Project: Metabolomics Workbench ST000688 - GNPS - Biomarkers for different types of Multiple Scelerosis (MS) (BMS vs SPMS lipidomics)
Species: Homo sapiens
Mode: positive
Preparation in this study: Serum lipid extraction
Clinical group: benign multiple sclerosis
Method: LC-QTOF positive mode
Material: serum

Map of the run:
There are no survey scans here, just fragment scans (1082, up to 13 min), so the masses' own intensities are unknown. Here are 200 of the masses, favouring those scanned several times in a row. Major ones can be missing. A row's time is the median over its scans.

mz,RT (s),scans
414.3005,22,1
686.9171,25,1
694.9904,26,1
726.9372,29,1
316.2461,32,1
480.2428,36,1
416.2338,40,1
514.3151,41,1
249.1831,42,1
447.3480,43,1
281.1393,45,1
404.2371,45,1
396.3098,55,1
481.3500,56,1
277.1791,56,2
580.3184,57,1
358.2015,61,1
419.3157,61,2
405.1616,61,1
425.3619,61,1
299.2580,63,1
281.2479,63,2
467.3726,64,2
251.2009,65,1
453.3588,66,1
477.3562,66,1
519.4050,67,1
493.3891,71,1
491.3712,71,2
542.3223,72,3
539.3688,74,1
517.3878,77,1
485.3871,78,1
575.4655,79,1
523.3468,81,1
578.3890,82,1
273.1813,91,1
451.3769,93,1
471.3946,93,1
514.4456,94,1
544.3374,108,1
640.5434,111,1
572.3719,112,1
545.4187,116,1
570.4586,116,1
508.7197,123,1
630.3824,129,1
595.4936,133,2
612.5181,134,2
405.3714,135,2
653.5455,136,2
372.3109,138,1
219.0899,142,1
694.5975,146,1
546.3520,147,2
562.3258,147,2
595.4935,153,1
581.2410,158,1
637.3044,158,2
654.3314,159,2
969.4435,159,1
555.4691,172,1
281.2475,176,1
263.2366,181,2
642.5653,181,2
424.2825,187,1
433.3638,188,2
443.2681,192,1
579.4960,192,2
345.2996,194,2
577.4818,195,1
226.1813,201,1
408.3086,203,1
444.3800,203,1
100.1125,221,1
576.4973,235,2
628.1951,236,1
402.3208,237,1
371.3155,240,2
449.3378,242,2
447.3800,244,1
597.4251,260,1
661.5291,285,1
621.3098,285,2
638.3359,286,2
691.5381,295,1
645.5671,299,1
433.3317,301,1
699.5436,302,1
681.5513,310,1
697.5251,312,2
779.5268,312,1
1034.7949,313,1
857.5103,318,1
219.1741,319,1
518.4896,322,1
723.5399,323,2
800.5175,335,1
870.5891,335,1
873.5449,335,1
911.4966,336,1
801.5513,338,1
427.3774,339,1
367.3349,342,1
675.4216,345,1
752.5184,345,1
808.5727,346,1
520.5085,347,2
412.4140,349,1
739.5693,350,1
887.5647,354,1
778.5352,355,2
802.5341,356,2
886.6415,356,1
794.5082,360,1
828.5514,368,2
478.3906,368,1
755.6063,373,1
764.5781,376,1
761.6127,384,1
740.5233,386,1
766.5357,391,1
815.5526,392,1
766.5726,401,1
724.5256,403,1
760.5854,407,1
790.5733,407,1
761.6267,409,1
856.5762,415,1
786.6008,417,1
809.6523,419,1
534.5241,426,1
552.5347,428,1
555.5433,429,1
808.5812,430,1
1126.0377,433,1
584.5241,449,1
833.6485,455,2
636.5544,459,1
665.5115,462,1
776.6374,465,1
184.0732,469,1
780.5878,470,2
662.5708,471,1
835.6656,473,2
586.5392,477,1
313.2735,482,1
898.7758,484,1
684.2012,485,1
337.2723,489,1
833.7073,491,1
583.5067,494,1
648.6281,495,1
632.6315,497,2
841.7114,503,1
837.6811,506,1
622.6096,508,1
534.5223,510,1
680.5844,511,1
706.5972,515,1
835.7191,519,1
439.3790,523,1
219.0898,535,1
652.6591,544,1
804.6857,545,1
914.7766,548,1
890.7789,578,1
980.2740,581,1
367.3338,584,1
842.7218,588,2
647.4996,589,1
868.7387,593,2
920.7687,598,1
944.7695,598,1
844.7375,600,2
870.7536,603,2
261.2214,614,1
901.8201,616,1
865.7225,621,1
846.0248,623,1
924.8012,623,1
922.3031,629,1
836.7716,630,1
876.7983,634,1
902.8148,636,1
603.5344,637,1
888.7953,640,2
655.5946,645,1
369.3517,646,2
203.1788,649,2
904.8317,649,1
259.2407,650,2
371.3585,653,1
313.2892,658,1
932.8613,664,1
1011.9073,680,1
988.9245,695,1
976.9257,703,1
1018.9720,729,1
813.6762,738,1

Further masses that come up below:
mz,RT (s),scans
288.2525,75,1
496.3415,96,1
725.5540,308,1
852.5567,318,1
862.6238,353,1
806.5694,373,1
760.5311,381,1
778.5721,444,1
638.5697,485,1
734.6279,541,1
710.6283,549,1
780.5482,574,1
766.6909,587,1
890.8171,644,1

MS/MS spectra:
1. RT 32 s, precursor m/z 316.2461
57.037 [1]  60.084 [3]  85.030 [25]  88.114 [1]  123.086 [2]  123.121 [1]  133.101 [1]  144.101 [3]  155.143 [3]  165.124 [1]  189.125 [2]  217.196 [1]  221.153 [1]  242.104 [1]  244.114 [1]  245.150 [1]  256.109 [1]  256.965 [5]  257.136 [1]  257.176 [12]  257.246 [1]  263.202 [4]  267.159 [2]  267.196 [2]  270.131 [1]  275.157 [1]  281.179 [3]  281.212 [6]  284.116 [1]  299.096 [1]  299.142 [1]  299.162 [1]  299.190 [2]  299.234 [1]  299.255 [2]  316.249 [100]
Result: Fragments are those of a acylcarnitine. Mass fits CAR 10:0, C17H33NO4, as [M+H]+. The spectrum gives chain length, not branching or attachment site.
Assigned peaks:
  m/z 316.249 precursor
  m/z 281.212 C17H29O3+ (H2O + NH3 lost)
  m/z 267.196 C16H27O3+
  m/z 263.202 C17H27O2+ (2 H2O + NH3 lost)
  m/z 257.246 C16H33O2+ (CHNO2 lost)
  m/z 221.153 C14H21O2+
  m/z 217.196 C16H25+
  m/z 155.143 C10H19O+ (C7H15NO3 lost)

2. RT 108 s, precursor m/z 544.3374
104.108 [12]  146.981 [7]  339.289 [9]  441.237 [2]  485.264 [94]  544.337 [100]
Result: Probably LPC 20:4, C28H50NO7P, as [M+H]+. Estimated probability 0.87.
Assigned peaks:
  m/z 544.337 precursor
  m/z 485.264 C25H42O7P+ (C3H9N lost)
  m/z 339.289 C21H39O3+
  m/z 104.108 C5H14NO+

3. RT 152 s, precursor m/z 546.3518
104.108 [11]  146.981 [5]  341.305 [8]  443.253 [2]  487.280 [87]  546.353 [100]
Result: Lipid LPC 18:0 (C26H54NO7P, [M+Na]+), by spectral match. The spectrum gives chain length, not branching or attachment site. Class: lysophosphatidylcholine.
Assigned peaks:
  m/z 546.353 precursor
  m/z 487.280 C23H45NaO7P+ (C3H9N lost)
  m/z 443.253 C21H41NaO6P+ (C5H13NO lost)
  m/z 341.305 C21H41O3+
  m/z 146.981 C2H5NaO4P+
  m/z 104.108 C5H14NO+

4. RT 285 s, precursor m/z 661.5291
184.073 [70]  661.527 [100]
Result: sphingomyelin; SM 31:1;O2; C36H73N2O6P; [M+H]+.
Assigned peaks:
  m/z 661.527 precursor
  m/z 184.073 C5H15NO4P+

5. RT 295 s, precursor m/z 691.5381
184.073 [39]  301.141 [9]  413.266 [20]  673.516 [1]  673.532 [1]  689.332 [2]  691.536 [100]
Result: Probably SM 32:1;O3, C37H75N2O7P, as [M+H]+. This scan alone may not settle the call. Estimated probability 0.79.
Assigned peaks:
  m/z 691.536 precursor
  m/z 413.266 C19H42O7P+
  m/z 184.073 C5H15NO4P+

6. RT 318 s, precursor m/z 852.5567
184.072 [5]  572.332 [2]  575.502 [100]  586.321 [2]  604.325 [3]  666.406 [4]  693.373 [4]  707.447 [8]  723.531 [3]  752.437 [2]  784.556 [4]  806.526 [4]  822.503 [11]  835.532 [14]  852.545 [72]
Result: [M+NH4]+ of PI 34:2, C43H79O13P (rule-based lipid annotation).
Assigned peaks:
  m/z 835.532 C43H80O13P+ (NH3 lost)
  m/z 707.447 C36H68O11P+ (C7H15NO2 lost)
  m/z 575.502 C37H67O4+

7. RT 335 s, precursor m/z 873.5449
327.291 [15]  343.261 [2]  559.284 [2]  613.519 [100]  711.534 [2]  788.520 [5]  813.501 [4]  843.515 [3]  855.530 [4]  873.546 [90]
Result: Lipid PI 37:4 (C46H81O13P, [M+H]+); chains and positions are not fixed. Estimated probability 0.98.
Assigned peaks:
  m/z 873.546 precursor
  m/z 613.519 C40H69O4+
  m/z 327.291 C20H39O3+

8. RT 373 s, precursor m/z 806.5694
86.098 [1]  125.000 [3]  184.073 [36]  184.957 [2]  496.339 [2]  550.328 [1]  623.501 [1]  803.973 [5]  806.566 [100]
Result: phosphatidylcholine; PC 38:6; C46H80NO8P; [M+H]+. Sum composition; the individual chains are not resolved.
Assigned peaks:
  m/z 806.566 precursor
  m/z 184.073 C5H15NO4P+
  m/z 125.000 C2H6O4P+

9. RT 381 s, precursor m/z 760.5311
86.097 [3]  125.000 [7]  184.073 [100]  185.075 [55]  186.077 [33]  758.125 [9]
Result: [M+H]+ of PC O-36:8, C44H74NO7P (rule-based lipid annotation). Sum composition; the individual chains are not resolved.
Assigned peaks:
  m/z 184.073 C5H15NO4P+
  m/z 125.000 C2H6O4P+

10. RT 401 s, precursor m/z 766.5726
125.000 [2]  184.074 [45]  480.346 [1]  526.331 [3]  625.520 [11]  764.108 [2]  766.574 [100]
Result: Level 3: PC O-36:5 | C44H80NO7P | [M+H]+.
Assigned peaks:
  m/z 766.574 precursor
  m/z 526.331 C28H49NO6P+
  m/z 184.074 C5H15NO4P+

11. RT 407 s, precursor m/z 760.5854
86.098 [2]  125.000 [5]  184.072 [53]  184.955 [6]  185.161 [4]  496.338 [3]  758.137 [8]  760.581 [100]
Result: PC 34:1, C42H82NO8P, [M+H]+; phosphatidylcholine by its class-specific fragments.
Assigned peaks:
  m/z 760.581 precursor
  m/z 496.338 C24H51NO7P+
  m/z 184.072 C5H15NO4P+
  m/z 125.000 C2H6O4P+

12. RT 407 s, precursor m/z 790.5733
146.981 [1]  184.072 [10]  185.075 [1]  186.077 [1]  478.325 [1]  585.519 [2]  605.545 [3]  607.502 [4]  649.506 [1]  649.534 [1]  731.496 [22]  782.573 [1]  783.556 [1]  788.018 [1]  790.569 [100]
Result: Probably PC O-38:7, C46H80NO7P, as [M+H]+. Estimated probability 0.81.
Assigned peaks:
  m/z 790.569 precursor
  m/z 731.496 C43H72O7P+ (C3H9N lost)
  m/z 184.072 C5H15NO4P+

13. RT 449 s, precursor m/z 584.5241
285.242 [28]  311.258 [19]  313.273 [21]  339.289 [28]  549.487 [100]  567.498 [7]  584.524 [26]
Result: DG 32:1, C35H66O5, [M+NH4]+; diacylglycerol by its class-specific fragments.
Assigned peaks:
  m/z 584.524 precursor
  m/z 567.498 C35H67O5+ (NH3 lost)
  m/z 549.487 C35H65O4+ (H2O + NH3 lost)
  m/z 339.289 C21H39O3+
  m/z 313.273 C19H37O3+
  m/z 311.258 C19H35O3+
  m/z 285.242 C17H33O3+

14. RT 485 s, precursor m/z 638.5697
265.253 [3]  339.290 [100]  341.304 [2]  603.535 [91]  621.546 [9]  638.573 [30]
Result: The fragments point to diacylglycerol: DG 18:1_18:1, C39H72O5, [M+NH4]+.
Assigned peaks:
  m/z 638.573 precursor
  m/z 621.546 C39H73O5+ (NH3 lost)
  m/z 603.535 C39H71O4+ (H2O + NH3 lost)
  m/z 339.290 C21H39O3+

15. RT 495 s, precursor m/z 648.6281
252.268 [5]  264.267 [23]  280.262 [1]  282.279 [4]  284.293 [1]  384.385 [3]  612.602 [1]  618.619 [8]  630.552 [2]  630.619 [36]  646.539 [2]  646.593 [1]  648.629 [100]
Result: Fragments are those of a ceramide. Mass fits Cer 18:1;O2/24:1, C42H81NO3, as [M+H]+.
Assigned peaks:
  m/z 648.629 precursor
  m/z 630.619 C42H80NO2+ (H2O lost)
  m/z 618.619 C41H80NO2+ (CH2O lost)
  m/z 384.385 C24H50NO2+
  m/z 282.279 C18H36NO+
  m/z 280.262 C18H34NO+
  m/z 264.267 C18H34N+
  m/z 252.268 C17H34N+

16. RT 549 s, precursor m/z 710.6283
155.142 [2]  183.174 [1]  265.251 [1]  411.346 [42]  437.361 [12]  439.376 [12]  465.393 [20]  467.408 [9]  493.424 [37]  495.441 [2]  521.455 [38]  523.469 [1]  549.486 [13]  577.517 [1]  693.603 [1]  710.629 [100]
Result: triacylglycerol; TG 40:1; C43H80O6; [M+NH4]+.
Assigned peaks:
  m/z 710.629 precursor
  m/z 549.486 C35H65O4+ (C8H19NO2 lost)
  m/z 521.455 C33H61O4+ (C10H23NO2 lost)
  m/z 495.441 C31H59O4+
  m/z 493.424 C31H57O4+
  m/z 467.408 C29H55O4+
  m/z 465.393 C29H53O4+
  m/z 439.376 C27H51O4+
  m/z 437.361 C27H49O4+
  m/z 411.346 C25H47O4+

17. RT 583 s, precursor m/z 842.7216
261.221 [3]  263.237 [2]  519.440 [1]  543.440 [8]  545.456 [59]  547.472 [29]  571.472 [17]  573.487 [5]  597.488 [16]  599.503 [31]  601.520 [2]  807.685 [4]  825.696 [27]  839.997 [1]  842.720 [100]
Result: triacylglycerol; TG 50:5; C53H92O6; [M+NH4]+.
Assigned peaks:
  m/z 842.720 precursor
  m/z 825.696 C53H93O6+ (NH3 lost)
  m/z 807.685 C53H91O5+ (H2O + NH3 lost)
  m/z 599.503 C39H67O4+
  m/z 597.488 C39H65O4+
  m/z 573.487 C37H65O4+
  m/z 571.472 C37H63O4+
  m/z 547.472 C35H63O4+
  m/z 545.456 C35H61O4+
  m/z 543.440 C35H59O4+
  m/z 261.221 C18H29O+

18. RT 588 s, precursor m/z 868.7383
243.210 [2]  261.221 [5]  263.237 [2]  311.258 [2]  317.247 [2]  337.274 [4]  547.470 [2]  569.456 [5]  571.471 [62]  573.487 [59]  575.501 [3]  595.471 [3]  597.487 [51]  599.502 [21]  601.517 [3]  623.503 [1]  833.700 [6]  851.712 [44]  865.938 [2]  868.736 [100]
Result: triacylglycerol; TG 52:6; C55H94O6; [M+NH4]+.
Assigned peaks:
  m/z 868.736 precursor
  m/z 851.712 C55H95O6+ (NH3 lost)
  m/z 833.700 C55H93O5+ (H2O + NH3 lost)
  m/z 601.517 C39H69O4+
  m/z 599.502 C39H67O4+
  m/z 597.487 C39H65O4+
  m/z 595.471 C39H63O4+
  m/z 575.501 C37H67O4+
  m/z 573.487 C37H65O4+
  m/z 571.471 C37H63O4+
  m/z 569.456 C37H61O4+
  m/z 337.274 C21H37O3+
  m/z 261.221 C18H29O+

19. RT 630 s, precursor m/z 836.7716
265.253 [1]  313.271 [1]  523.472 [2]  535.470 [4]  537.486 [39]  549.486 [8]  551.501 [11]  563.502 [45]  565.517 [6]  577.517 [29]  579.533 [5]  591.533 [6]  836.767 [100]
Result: Level 3: TG 49:1 | C52H98O6 | [M+NH4]+.
Assigned peaks:
  m/z 836.767 precursor
  m/z 591.533 C38H71O4+
  m/z 579.533 C37H71O4+
  m/z 577.517 C37H69O4+
  m/z 565.517 C36H69O4+
  m/z 563.502 C36H67O4+
  m/z 551.501 C35H67O4+
  m/z 549.486 C35H65O4+
  m/z 537.486 C34H65O4+
  m/z 535.470 C34H63O4+

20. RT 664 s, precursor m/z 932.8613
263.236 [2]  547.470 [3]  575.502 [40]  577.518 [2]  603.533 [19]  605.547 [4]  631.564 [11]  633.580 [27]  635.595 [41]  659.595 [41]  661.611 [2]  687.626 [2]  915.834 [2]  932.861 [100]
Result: [M+NH4]+ of TG 56:2, C59H110O6 (rule-based lipid annotation).
Assigned peaks:
  m/z 932.861 precursor
  m/z 915.834 C59H111O6+ (NH3 lost)
  m/z 687.626 C45H83O4+
  m/z 661.611 C43H81O4+
  m/z 659.595 C43H79O4+
  m/z 635.595 C41H79O4+
  m/z 633.580 C41H77O4+
  m/z 631.564 C41H75O4+
  m/z 605.547 C39H73O4+
  m/z 603.533 C39H71O4+
  m/z 577.518 C37H69O4+
  m/z 575.502 C37H67O4+
  m/z 547.470 C35H63O4+
  m/z 263.236 C18H31O+

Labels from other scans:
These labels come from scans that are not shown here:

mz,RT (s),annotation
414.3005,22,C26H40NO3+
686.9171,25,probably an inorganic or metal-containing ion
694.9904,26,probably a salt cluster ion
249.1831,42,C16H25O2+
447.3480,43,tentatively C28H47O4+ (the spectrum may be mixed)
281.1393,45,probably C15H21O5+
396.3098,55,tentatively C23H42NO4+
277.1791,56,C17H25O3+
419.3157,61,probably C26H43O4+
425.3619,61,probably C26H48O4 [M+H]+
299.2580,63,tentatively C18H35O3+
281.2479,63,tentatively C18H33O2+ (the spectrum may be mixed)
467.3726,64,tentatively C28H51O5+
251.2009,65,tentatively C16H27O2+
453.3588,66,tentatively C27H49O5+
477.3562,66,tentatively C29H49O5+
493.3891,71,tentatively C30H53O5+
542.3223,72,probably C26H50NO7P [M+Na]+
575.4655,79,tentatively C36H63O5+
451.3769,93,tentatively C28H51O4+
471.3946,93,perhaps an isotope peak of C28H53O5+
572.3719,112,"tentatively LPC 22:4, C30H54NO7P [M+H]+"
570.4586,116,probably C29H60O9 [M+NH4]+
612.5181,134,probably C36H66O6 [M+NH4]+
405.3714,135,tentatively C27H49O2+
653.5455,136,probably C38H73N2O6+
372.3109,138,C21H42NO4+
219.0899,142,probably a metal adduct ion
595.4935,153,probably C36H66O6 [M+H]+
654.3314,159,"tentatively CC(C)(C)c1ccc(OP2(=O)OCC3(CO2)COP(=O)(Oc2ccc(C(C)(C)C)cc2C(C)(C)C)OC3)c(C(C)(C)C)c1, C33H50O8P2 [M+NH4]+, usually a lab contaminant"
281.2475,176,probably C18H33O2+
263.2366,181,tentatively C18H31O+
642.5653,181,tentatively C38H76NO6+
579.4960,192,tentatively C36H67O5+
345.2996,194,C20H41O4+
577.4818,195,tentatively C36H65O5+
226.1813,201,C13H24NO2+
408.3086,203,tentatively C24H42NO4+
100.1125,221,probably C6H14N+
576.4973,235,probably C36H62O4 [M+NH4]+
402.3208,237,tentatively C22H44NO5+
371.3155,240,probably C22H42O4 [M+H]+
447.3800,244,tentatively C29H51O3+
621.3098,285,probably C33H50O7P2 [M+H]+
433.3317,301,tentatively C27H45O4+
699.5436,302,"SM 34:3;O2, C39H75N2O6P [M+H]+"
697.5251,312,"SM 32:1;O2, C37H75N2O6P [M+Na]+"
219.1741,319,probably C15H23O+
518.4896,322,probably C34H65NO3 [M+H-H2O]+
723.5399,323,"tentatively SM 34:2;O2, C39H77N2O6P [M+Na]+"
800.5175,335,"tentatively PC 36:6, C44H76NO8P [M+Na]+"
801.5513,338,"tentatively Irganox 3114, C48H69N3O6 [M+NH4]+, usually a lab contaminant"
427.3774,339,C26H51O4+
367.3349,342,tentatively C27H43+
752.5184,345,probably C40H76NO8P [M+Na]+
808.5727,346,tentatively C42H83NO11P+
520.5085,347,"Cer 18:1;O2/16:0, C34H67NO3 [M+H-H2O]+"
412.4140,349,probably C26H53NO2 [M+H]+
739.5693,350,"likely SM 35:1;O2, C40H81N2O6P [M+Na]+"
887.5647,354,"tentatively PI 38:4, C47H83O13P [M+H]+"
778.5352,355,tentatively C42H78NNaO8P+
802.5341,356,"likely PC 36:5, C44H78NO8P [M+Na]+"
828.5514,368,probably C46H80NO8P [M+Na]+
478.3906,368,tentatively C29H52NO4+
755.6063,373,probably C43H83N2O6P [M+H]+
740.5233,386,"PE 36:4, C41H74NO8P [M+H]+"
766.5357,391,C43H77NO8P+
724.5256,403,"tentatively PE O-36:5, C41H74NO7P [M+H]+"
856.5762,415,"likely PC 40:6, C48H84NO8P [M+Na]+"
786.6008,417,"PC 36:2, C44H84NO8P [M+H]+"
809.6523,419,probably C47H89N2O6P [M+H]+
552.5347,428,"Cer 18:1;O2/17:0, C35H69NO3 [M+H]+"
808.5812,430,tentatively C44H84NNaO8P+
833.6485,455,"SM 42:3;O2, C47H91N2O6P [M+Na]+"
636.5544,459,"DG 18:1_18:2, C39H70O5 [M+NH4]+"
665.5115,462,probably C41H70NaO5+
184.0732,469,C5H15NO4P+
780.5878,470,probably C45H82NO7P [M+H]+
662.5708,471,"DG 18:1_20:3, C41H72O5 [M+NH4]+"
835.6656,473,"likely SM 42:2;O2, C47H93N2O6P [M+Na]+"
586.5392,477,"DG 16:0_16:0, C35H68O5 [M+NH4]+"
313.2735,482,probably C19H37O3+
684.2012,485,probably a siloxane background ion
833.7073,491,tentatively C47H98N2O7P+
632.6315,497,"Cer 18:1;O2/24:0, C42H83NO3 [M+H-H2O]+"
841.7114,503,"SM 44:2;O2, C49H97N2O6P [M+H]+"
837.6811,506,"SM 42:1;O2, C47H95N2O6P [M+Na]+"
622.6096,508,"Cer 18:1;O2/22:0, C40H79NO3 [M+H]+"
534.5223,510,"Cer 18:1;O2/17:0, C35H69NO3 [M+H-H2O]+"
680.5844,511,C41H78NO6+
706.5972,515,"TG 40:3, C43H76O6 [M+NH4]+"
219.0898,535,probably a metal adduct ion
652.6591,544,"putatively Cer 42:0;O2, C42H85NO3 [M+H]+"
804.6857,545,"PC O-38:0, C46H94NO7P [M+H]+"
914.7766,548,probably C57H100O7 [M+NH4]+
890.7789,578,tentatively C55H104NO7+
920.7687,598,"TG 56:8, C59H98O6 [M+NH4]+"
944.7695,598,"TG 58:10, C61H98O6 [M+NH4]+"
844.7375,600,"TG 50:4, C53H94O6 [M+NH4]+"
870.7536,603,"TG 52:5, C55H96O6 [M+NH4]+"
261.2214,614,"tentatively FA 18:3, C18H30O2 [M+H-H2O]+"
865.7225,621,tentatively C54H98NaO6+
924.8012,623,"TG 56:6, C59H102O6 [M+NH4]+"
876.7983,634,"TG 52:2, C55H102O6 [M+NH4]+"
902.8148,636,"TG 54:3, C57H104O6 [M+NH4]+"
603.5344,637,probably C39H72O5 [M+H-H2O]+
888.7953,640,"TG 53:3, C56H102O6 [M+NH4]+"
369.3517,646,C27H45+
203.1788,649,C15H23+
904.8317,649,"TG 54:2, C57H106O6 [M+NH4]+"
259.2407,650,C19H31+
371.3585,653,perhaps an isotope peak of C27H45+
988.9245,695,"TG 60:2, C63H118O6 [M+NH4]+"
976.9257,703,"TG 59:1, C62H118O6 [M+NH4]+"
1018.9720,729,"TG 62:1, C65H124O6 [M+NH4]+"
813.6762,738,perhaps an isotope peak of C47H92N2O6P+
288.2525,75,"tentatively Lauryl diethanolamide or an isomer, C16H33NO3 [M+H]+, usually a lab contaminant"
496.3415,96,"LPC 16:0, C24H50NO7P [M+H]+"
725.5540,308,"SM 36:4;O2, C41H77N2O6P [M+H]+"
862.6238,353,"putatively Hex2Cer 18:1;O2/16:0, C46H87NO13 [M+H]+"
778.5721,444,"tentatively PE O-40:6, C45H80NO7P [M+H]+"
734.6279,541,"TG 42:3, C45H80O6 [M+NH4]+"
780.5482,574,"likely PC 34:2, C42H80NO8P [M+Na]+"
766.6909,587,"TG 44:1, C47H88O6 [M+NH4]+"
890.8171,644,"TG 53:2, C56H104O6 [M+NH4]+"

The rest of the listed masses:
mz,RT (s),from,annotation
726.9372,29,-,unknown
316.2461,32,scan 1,"CAR 10:0, C17H33NO4 [M+H]+"
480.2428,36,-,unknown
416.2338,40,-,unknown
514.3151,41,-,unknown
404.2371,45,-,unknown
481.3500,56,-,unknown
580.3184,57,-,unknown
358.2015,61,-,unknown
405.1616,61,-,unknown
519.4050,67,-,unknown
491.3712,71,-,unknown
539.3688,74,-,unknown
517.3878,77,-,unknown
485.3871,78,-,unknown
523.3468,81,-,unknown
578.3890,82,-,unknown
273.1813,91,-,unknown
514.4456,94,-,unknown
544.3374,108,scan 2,"likely LPC 20:4, C28H50NO7P [M+H]+"
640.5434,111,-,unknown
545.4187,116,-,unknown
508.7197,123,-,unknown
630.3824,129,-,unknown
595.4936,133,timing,probably [M+H]+ of the molecule that gives 612.5181 (C36H66O6)
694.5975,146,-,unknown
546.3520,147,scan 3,"putatively LPC 18:0, C26H54NO7P [M+Na]+"
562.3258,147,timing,probably [M+K]+ of the molecule that gives 546.3520 (putatively LPC 18:0)
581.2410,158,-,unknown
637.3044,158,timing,"probably [M+H]+ of the molecule that gives 654.3314 (C33H50O8P2), usually a lab contaminant"
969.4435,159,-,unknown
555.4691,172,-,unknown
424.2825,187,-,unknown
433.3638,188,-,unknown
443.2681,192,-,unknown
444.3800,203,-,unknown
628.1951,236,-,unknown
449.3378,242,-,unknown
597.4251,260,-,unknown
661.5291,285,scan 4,"SM 31:1;O2, C36H73N2O6P [M+H]+"
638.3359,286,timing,probably [M+NH4]+ of the molecule that gives 621.3098 (C33H50O7P2)
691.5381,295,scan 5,"likely SM 32:1;O3, C37H75N2O7P [M+H]+"
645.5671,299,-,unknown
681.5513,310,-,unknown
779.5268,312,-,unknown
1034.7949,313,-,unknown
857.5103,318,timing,probably [M+Na]+ of the molecule that gives 852.5567 (PI 34:2)
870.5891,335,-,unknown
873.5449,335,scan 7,"PI 37:4, C46H81O13P [M+H]+"
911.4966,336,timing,probably [M+K]+ of the molecule that gives 873.5449 (PI 37:4)
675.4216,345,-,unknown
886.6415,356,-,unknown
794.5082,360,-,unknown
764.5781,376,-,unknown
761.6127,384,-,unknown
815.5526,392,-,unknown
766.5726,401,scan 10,"PC O-36:5, C44H80NO7P [M+H]+"
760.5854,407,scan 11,"PC 34:1, C42H82NO8P [M+H]+"
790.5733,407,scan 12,"likely PC O-38:7, C46H80NO7P [M+H]+"
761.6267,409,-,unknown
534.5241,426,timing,probably [M+H-H2O]+ of the molecule that gives 552.5347 (Cer 18:1;O2/17:0)
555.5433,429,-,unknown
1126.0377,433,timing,probably [2M+Na]+ of the molecule that gives 552.5347 (Cer 18:1;O2/17:0)
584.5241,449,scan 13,"DG 32:1, C35H66O5 [M+NH4]+"
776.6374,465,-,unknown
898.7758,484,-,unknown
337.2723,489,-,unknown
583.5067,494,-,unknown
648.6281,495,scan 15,"Cer 18:1;O2/24:1, C42H81NO3 [M+H]+"
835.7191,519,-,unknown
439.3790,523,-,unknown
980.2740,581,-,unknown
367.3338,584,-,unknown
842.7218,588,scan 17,"TG 50:5, C53H92O6 [M+NH4]+"
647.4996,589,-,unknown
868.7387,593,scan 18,"TG 52:6, C55H94O6 [M+NH4]+"
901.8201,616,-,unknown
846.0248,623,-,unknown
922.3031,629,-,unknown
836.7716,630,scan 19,"TG 49:1, C52H98O6 [M+NH4]+"
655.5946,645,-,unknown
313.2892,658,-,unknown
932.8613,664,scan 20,"TG 56:2, C59H110O6 [M+NH4]+"
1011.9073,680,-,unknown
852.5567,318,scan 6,"PI 34:2, C43H79O13P [M+NH4]+"
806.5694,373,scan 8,"PC 38:6, C46H80NO8P [M+H]+"
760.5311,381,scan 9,"PC O-36:8, C44H74NO7P [M+H]+"
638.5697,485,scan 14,"DG 18:1_18:1, C39H72O5 [M+NH4]+"
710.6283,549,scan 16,"TG 40:1, C43H80O6 [M+NH4]+"

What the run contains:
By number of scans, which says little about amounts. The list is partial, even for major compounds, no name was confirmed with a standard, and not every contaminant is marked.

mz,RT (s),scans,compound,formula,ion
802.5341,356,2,likely PC 36:5,C44H78NO8P,[M+Na]+
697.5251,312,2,SM 32:1;O2,C37H75N2O6P,[M+Na]+
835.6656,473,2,likely SM 42:2;O2,C47H93N2O6P,[M+Na]+
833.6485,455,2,SM 42:3;O2,C47H91N2O6P,[M+Na]+
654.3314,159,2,"tentatively CC(C)(C)c1ccc(OP2(=O)OCC3(CO2)COP(=O)(Oc2ccc(C(C)(C)C)cc2C(C)(C)C)OC3)c(C(C)(C)C)c1, usually a lab contaminant",C33H50O8P2,[M+NH4]+
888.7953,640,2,TG 53:3,C56H102O6,[M+NH4]+
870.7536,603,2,TG 52:5,C55H96O6,[M+NH4]+
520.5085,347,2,Cer 18:1;O2/16:0,C34H67NO3,[M+H-H2O]+
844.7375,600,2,TG 50:4,C53H94O6,[M+NH4]+
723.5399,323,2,tentatively SM 34:2;O2,C39H77N2O6P,[M+Na]+
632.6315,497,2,Cer 18:1;O2/24:0,C42H83NO3,[M+H-H2O]+
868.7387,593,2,TG 52:6,C55H94O6,[M+NH4]+
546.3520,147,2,putatively LPC 18:0,C26H54NO7P,[M+Na]+
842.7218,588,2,TG 50:5,C53H92O6,[M+NH4]+
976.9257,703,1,TG 59:1,C62H118O6,[M+NH4]+
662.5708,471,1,DG 18:1_20:3,C41H72O5,[M+NH4]+
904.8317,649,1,TG 54:2,C57H106O6,[M+NH4]+
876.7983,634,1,TG 52:2,C55H102O6,[M+NH4]+
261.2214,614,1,tentatively FA 18:3,C18H30O2,[M+H-H2O]+
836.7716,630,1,TG 49:1,C52H98O6,[M+NH4]+
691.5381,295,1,likely SM 32:1;O3,C37H75N2O7P,[M+H]+
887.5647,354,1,tentatively PI 38:4,C47H83O13P,[M+H]+
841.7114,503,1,SM 44:2;O2,C49H97N2O6P,[M+H]+
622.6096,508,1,Cer 18:1;O2/22:0,C40H79NO3,[M+H]+
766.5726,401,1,PC O-36:5,C44H80NO7P,[M+H]+
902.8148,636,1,TG 54:3,C57H104O6,[M+NH4]+
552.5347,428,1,Cer 18:1;O2/17:0,C35H69NO3,[M+H]+
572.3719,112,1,tentatively LPC 22:4,C30H54NO7P,[M+H]+
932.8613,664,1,TG 56:2,C59H110O6,[M+NH4]+
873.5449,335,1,PI 37:4,C46H81O13P,[M+H]+
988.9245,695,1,TG 60:2,C63H118O6,[M+NH4]+
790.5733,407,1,likely PC O-38:7,C46H80NO7P,[M+H]+
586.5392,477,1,DG 16:0_16:0,C35H68O5,[M+NH4]+
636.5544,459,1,DG 18:1_18:2,C39H70O5,[M+NH4]+
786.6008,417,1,PC 36:2,C44H84NO8P,[M+H]+
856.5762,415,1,likely PC 40:6,C48H84NO8P,[M+Na]+
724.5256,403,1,tentatively PE O-36:5,C41H74NO7P,[M+H]+
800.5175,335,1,tentatively PC 36:6,C44H76NO8P,[M+Na]+
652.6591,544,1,putatively Cer 42:0;O2,C42H85NO3,[M+H]+
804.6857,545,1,PC O-38:0,C46H94NO7P,[M+H]+
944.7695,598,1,TG 58:10,C61H98O6,[M+NH4]+
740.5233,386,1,PE 36:4,C41H74NO8P,[M+H]+
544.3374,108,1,likely LPC 20:4,C28H50NO7P,[M+H]+
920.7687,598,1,TG 56:8,C59H98O6,[M+NH4]+
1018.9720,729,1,TG 62:1,C65H124O6,[M+NH4]+
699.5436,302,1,SM 34:3;O2,C39H75N2O6P,[M+H]+
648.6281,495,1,Cer 18:1;O2/24:1,C42H81NO3,[M+H]+
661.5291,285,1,SM 31:1;O2,C36H73N2O6P,[M+H]+
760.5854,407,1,PC 34:1,C42H82NO8P,[M+H]+
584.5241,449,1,DG 32:1,C35H66O5,[M+NH4]+
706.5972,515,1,TG 40:3,C43H76O6,[M+NH4]+
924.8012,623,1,TG 56:6,C59H102O6,[M+NH4]+
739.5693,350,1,likely SM 35:1;O2,C40H81N2O6P,[M+Na]+
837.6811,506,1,SM 42:1;O2,C47H95N2O6P,[M+Na]+
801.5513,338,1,"tentatively Irganox 3114, usually a lab contaminant",C48H69N3O6,[M+NH4]+
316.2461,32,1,CAR 10:0,C17H33NO4,[M+H]+
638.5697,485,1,DG 18:1_18:1,C39H72O5,[M+NH4]+
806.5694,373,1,PC 38:6,C46H80NO8P,[M+H]+
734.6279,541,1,TG 42:3,C45H80O6,[M+NH4]+
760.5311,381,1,PC O-36:8,C44H74NO7P,[M+H]+
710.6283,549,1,TG 40:1,C43H80O6,[M+NH4]+
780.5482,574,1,likely PC 34:2,C42H80NO8P,[M+Na]+
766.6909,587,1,TG 44:1,C47H88O6,[M+NH4]+
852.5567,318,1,PI 34:2,C43H79O13P,[M+NH4]+
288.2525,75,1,"tentatively Lauryl diethanolamide or an isomer, usually a lab contaminant",C16H33NO3,[M+H]+
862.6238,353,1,putatively Hex2Cer 18:1;O2/16:0,C46H87NO13,[M+H]+
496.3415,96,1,LPC 16:0,C24H50NO7P,[M+H]+
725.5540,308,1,SM 36:4;O2,C41H77N2O6P,[M+H]+
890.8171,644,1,TG 53:2,C56H104O6,[M+NH4]+
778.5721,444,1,tentatively PE O-40:6,C45H80NO7P,[M+H]+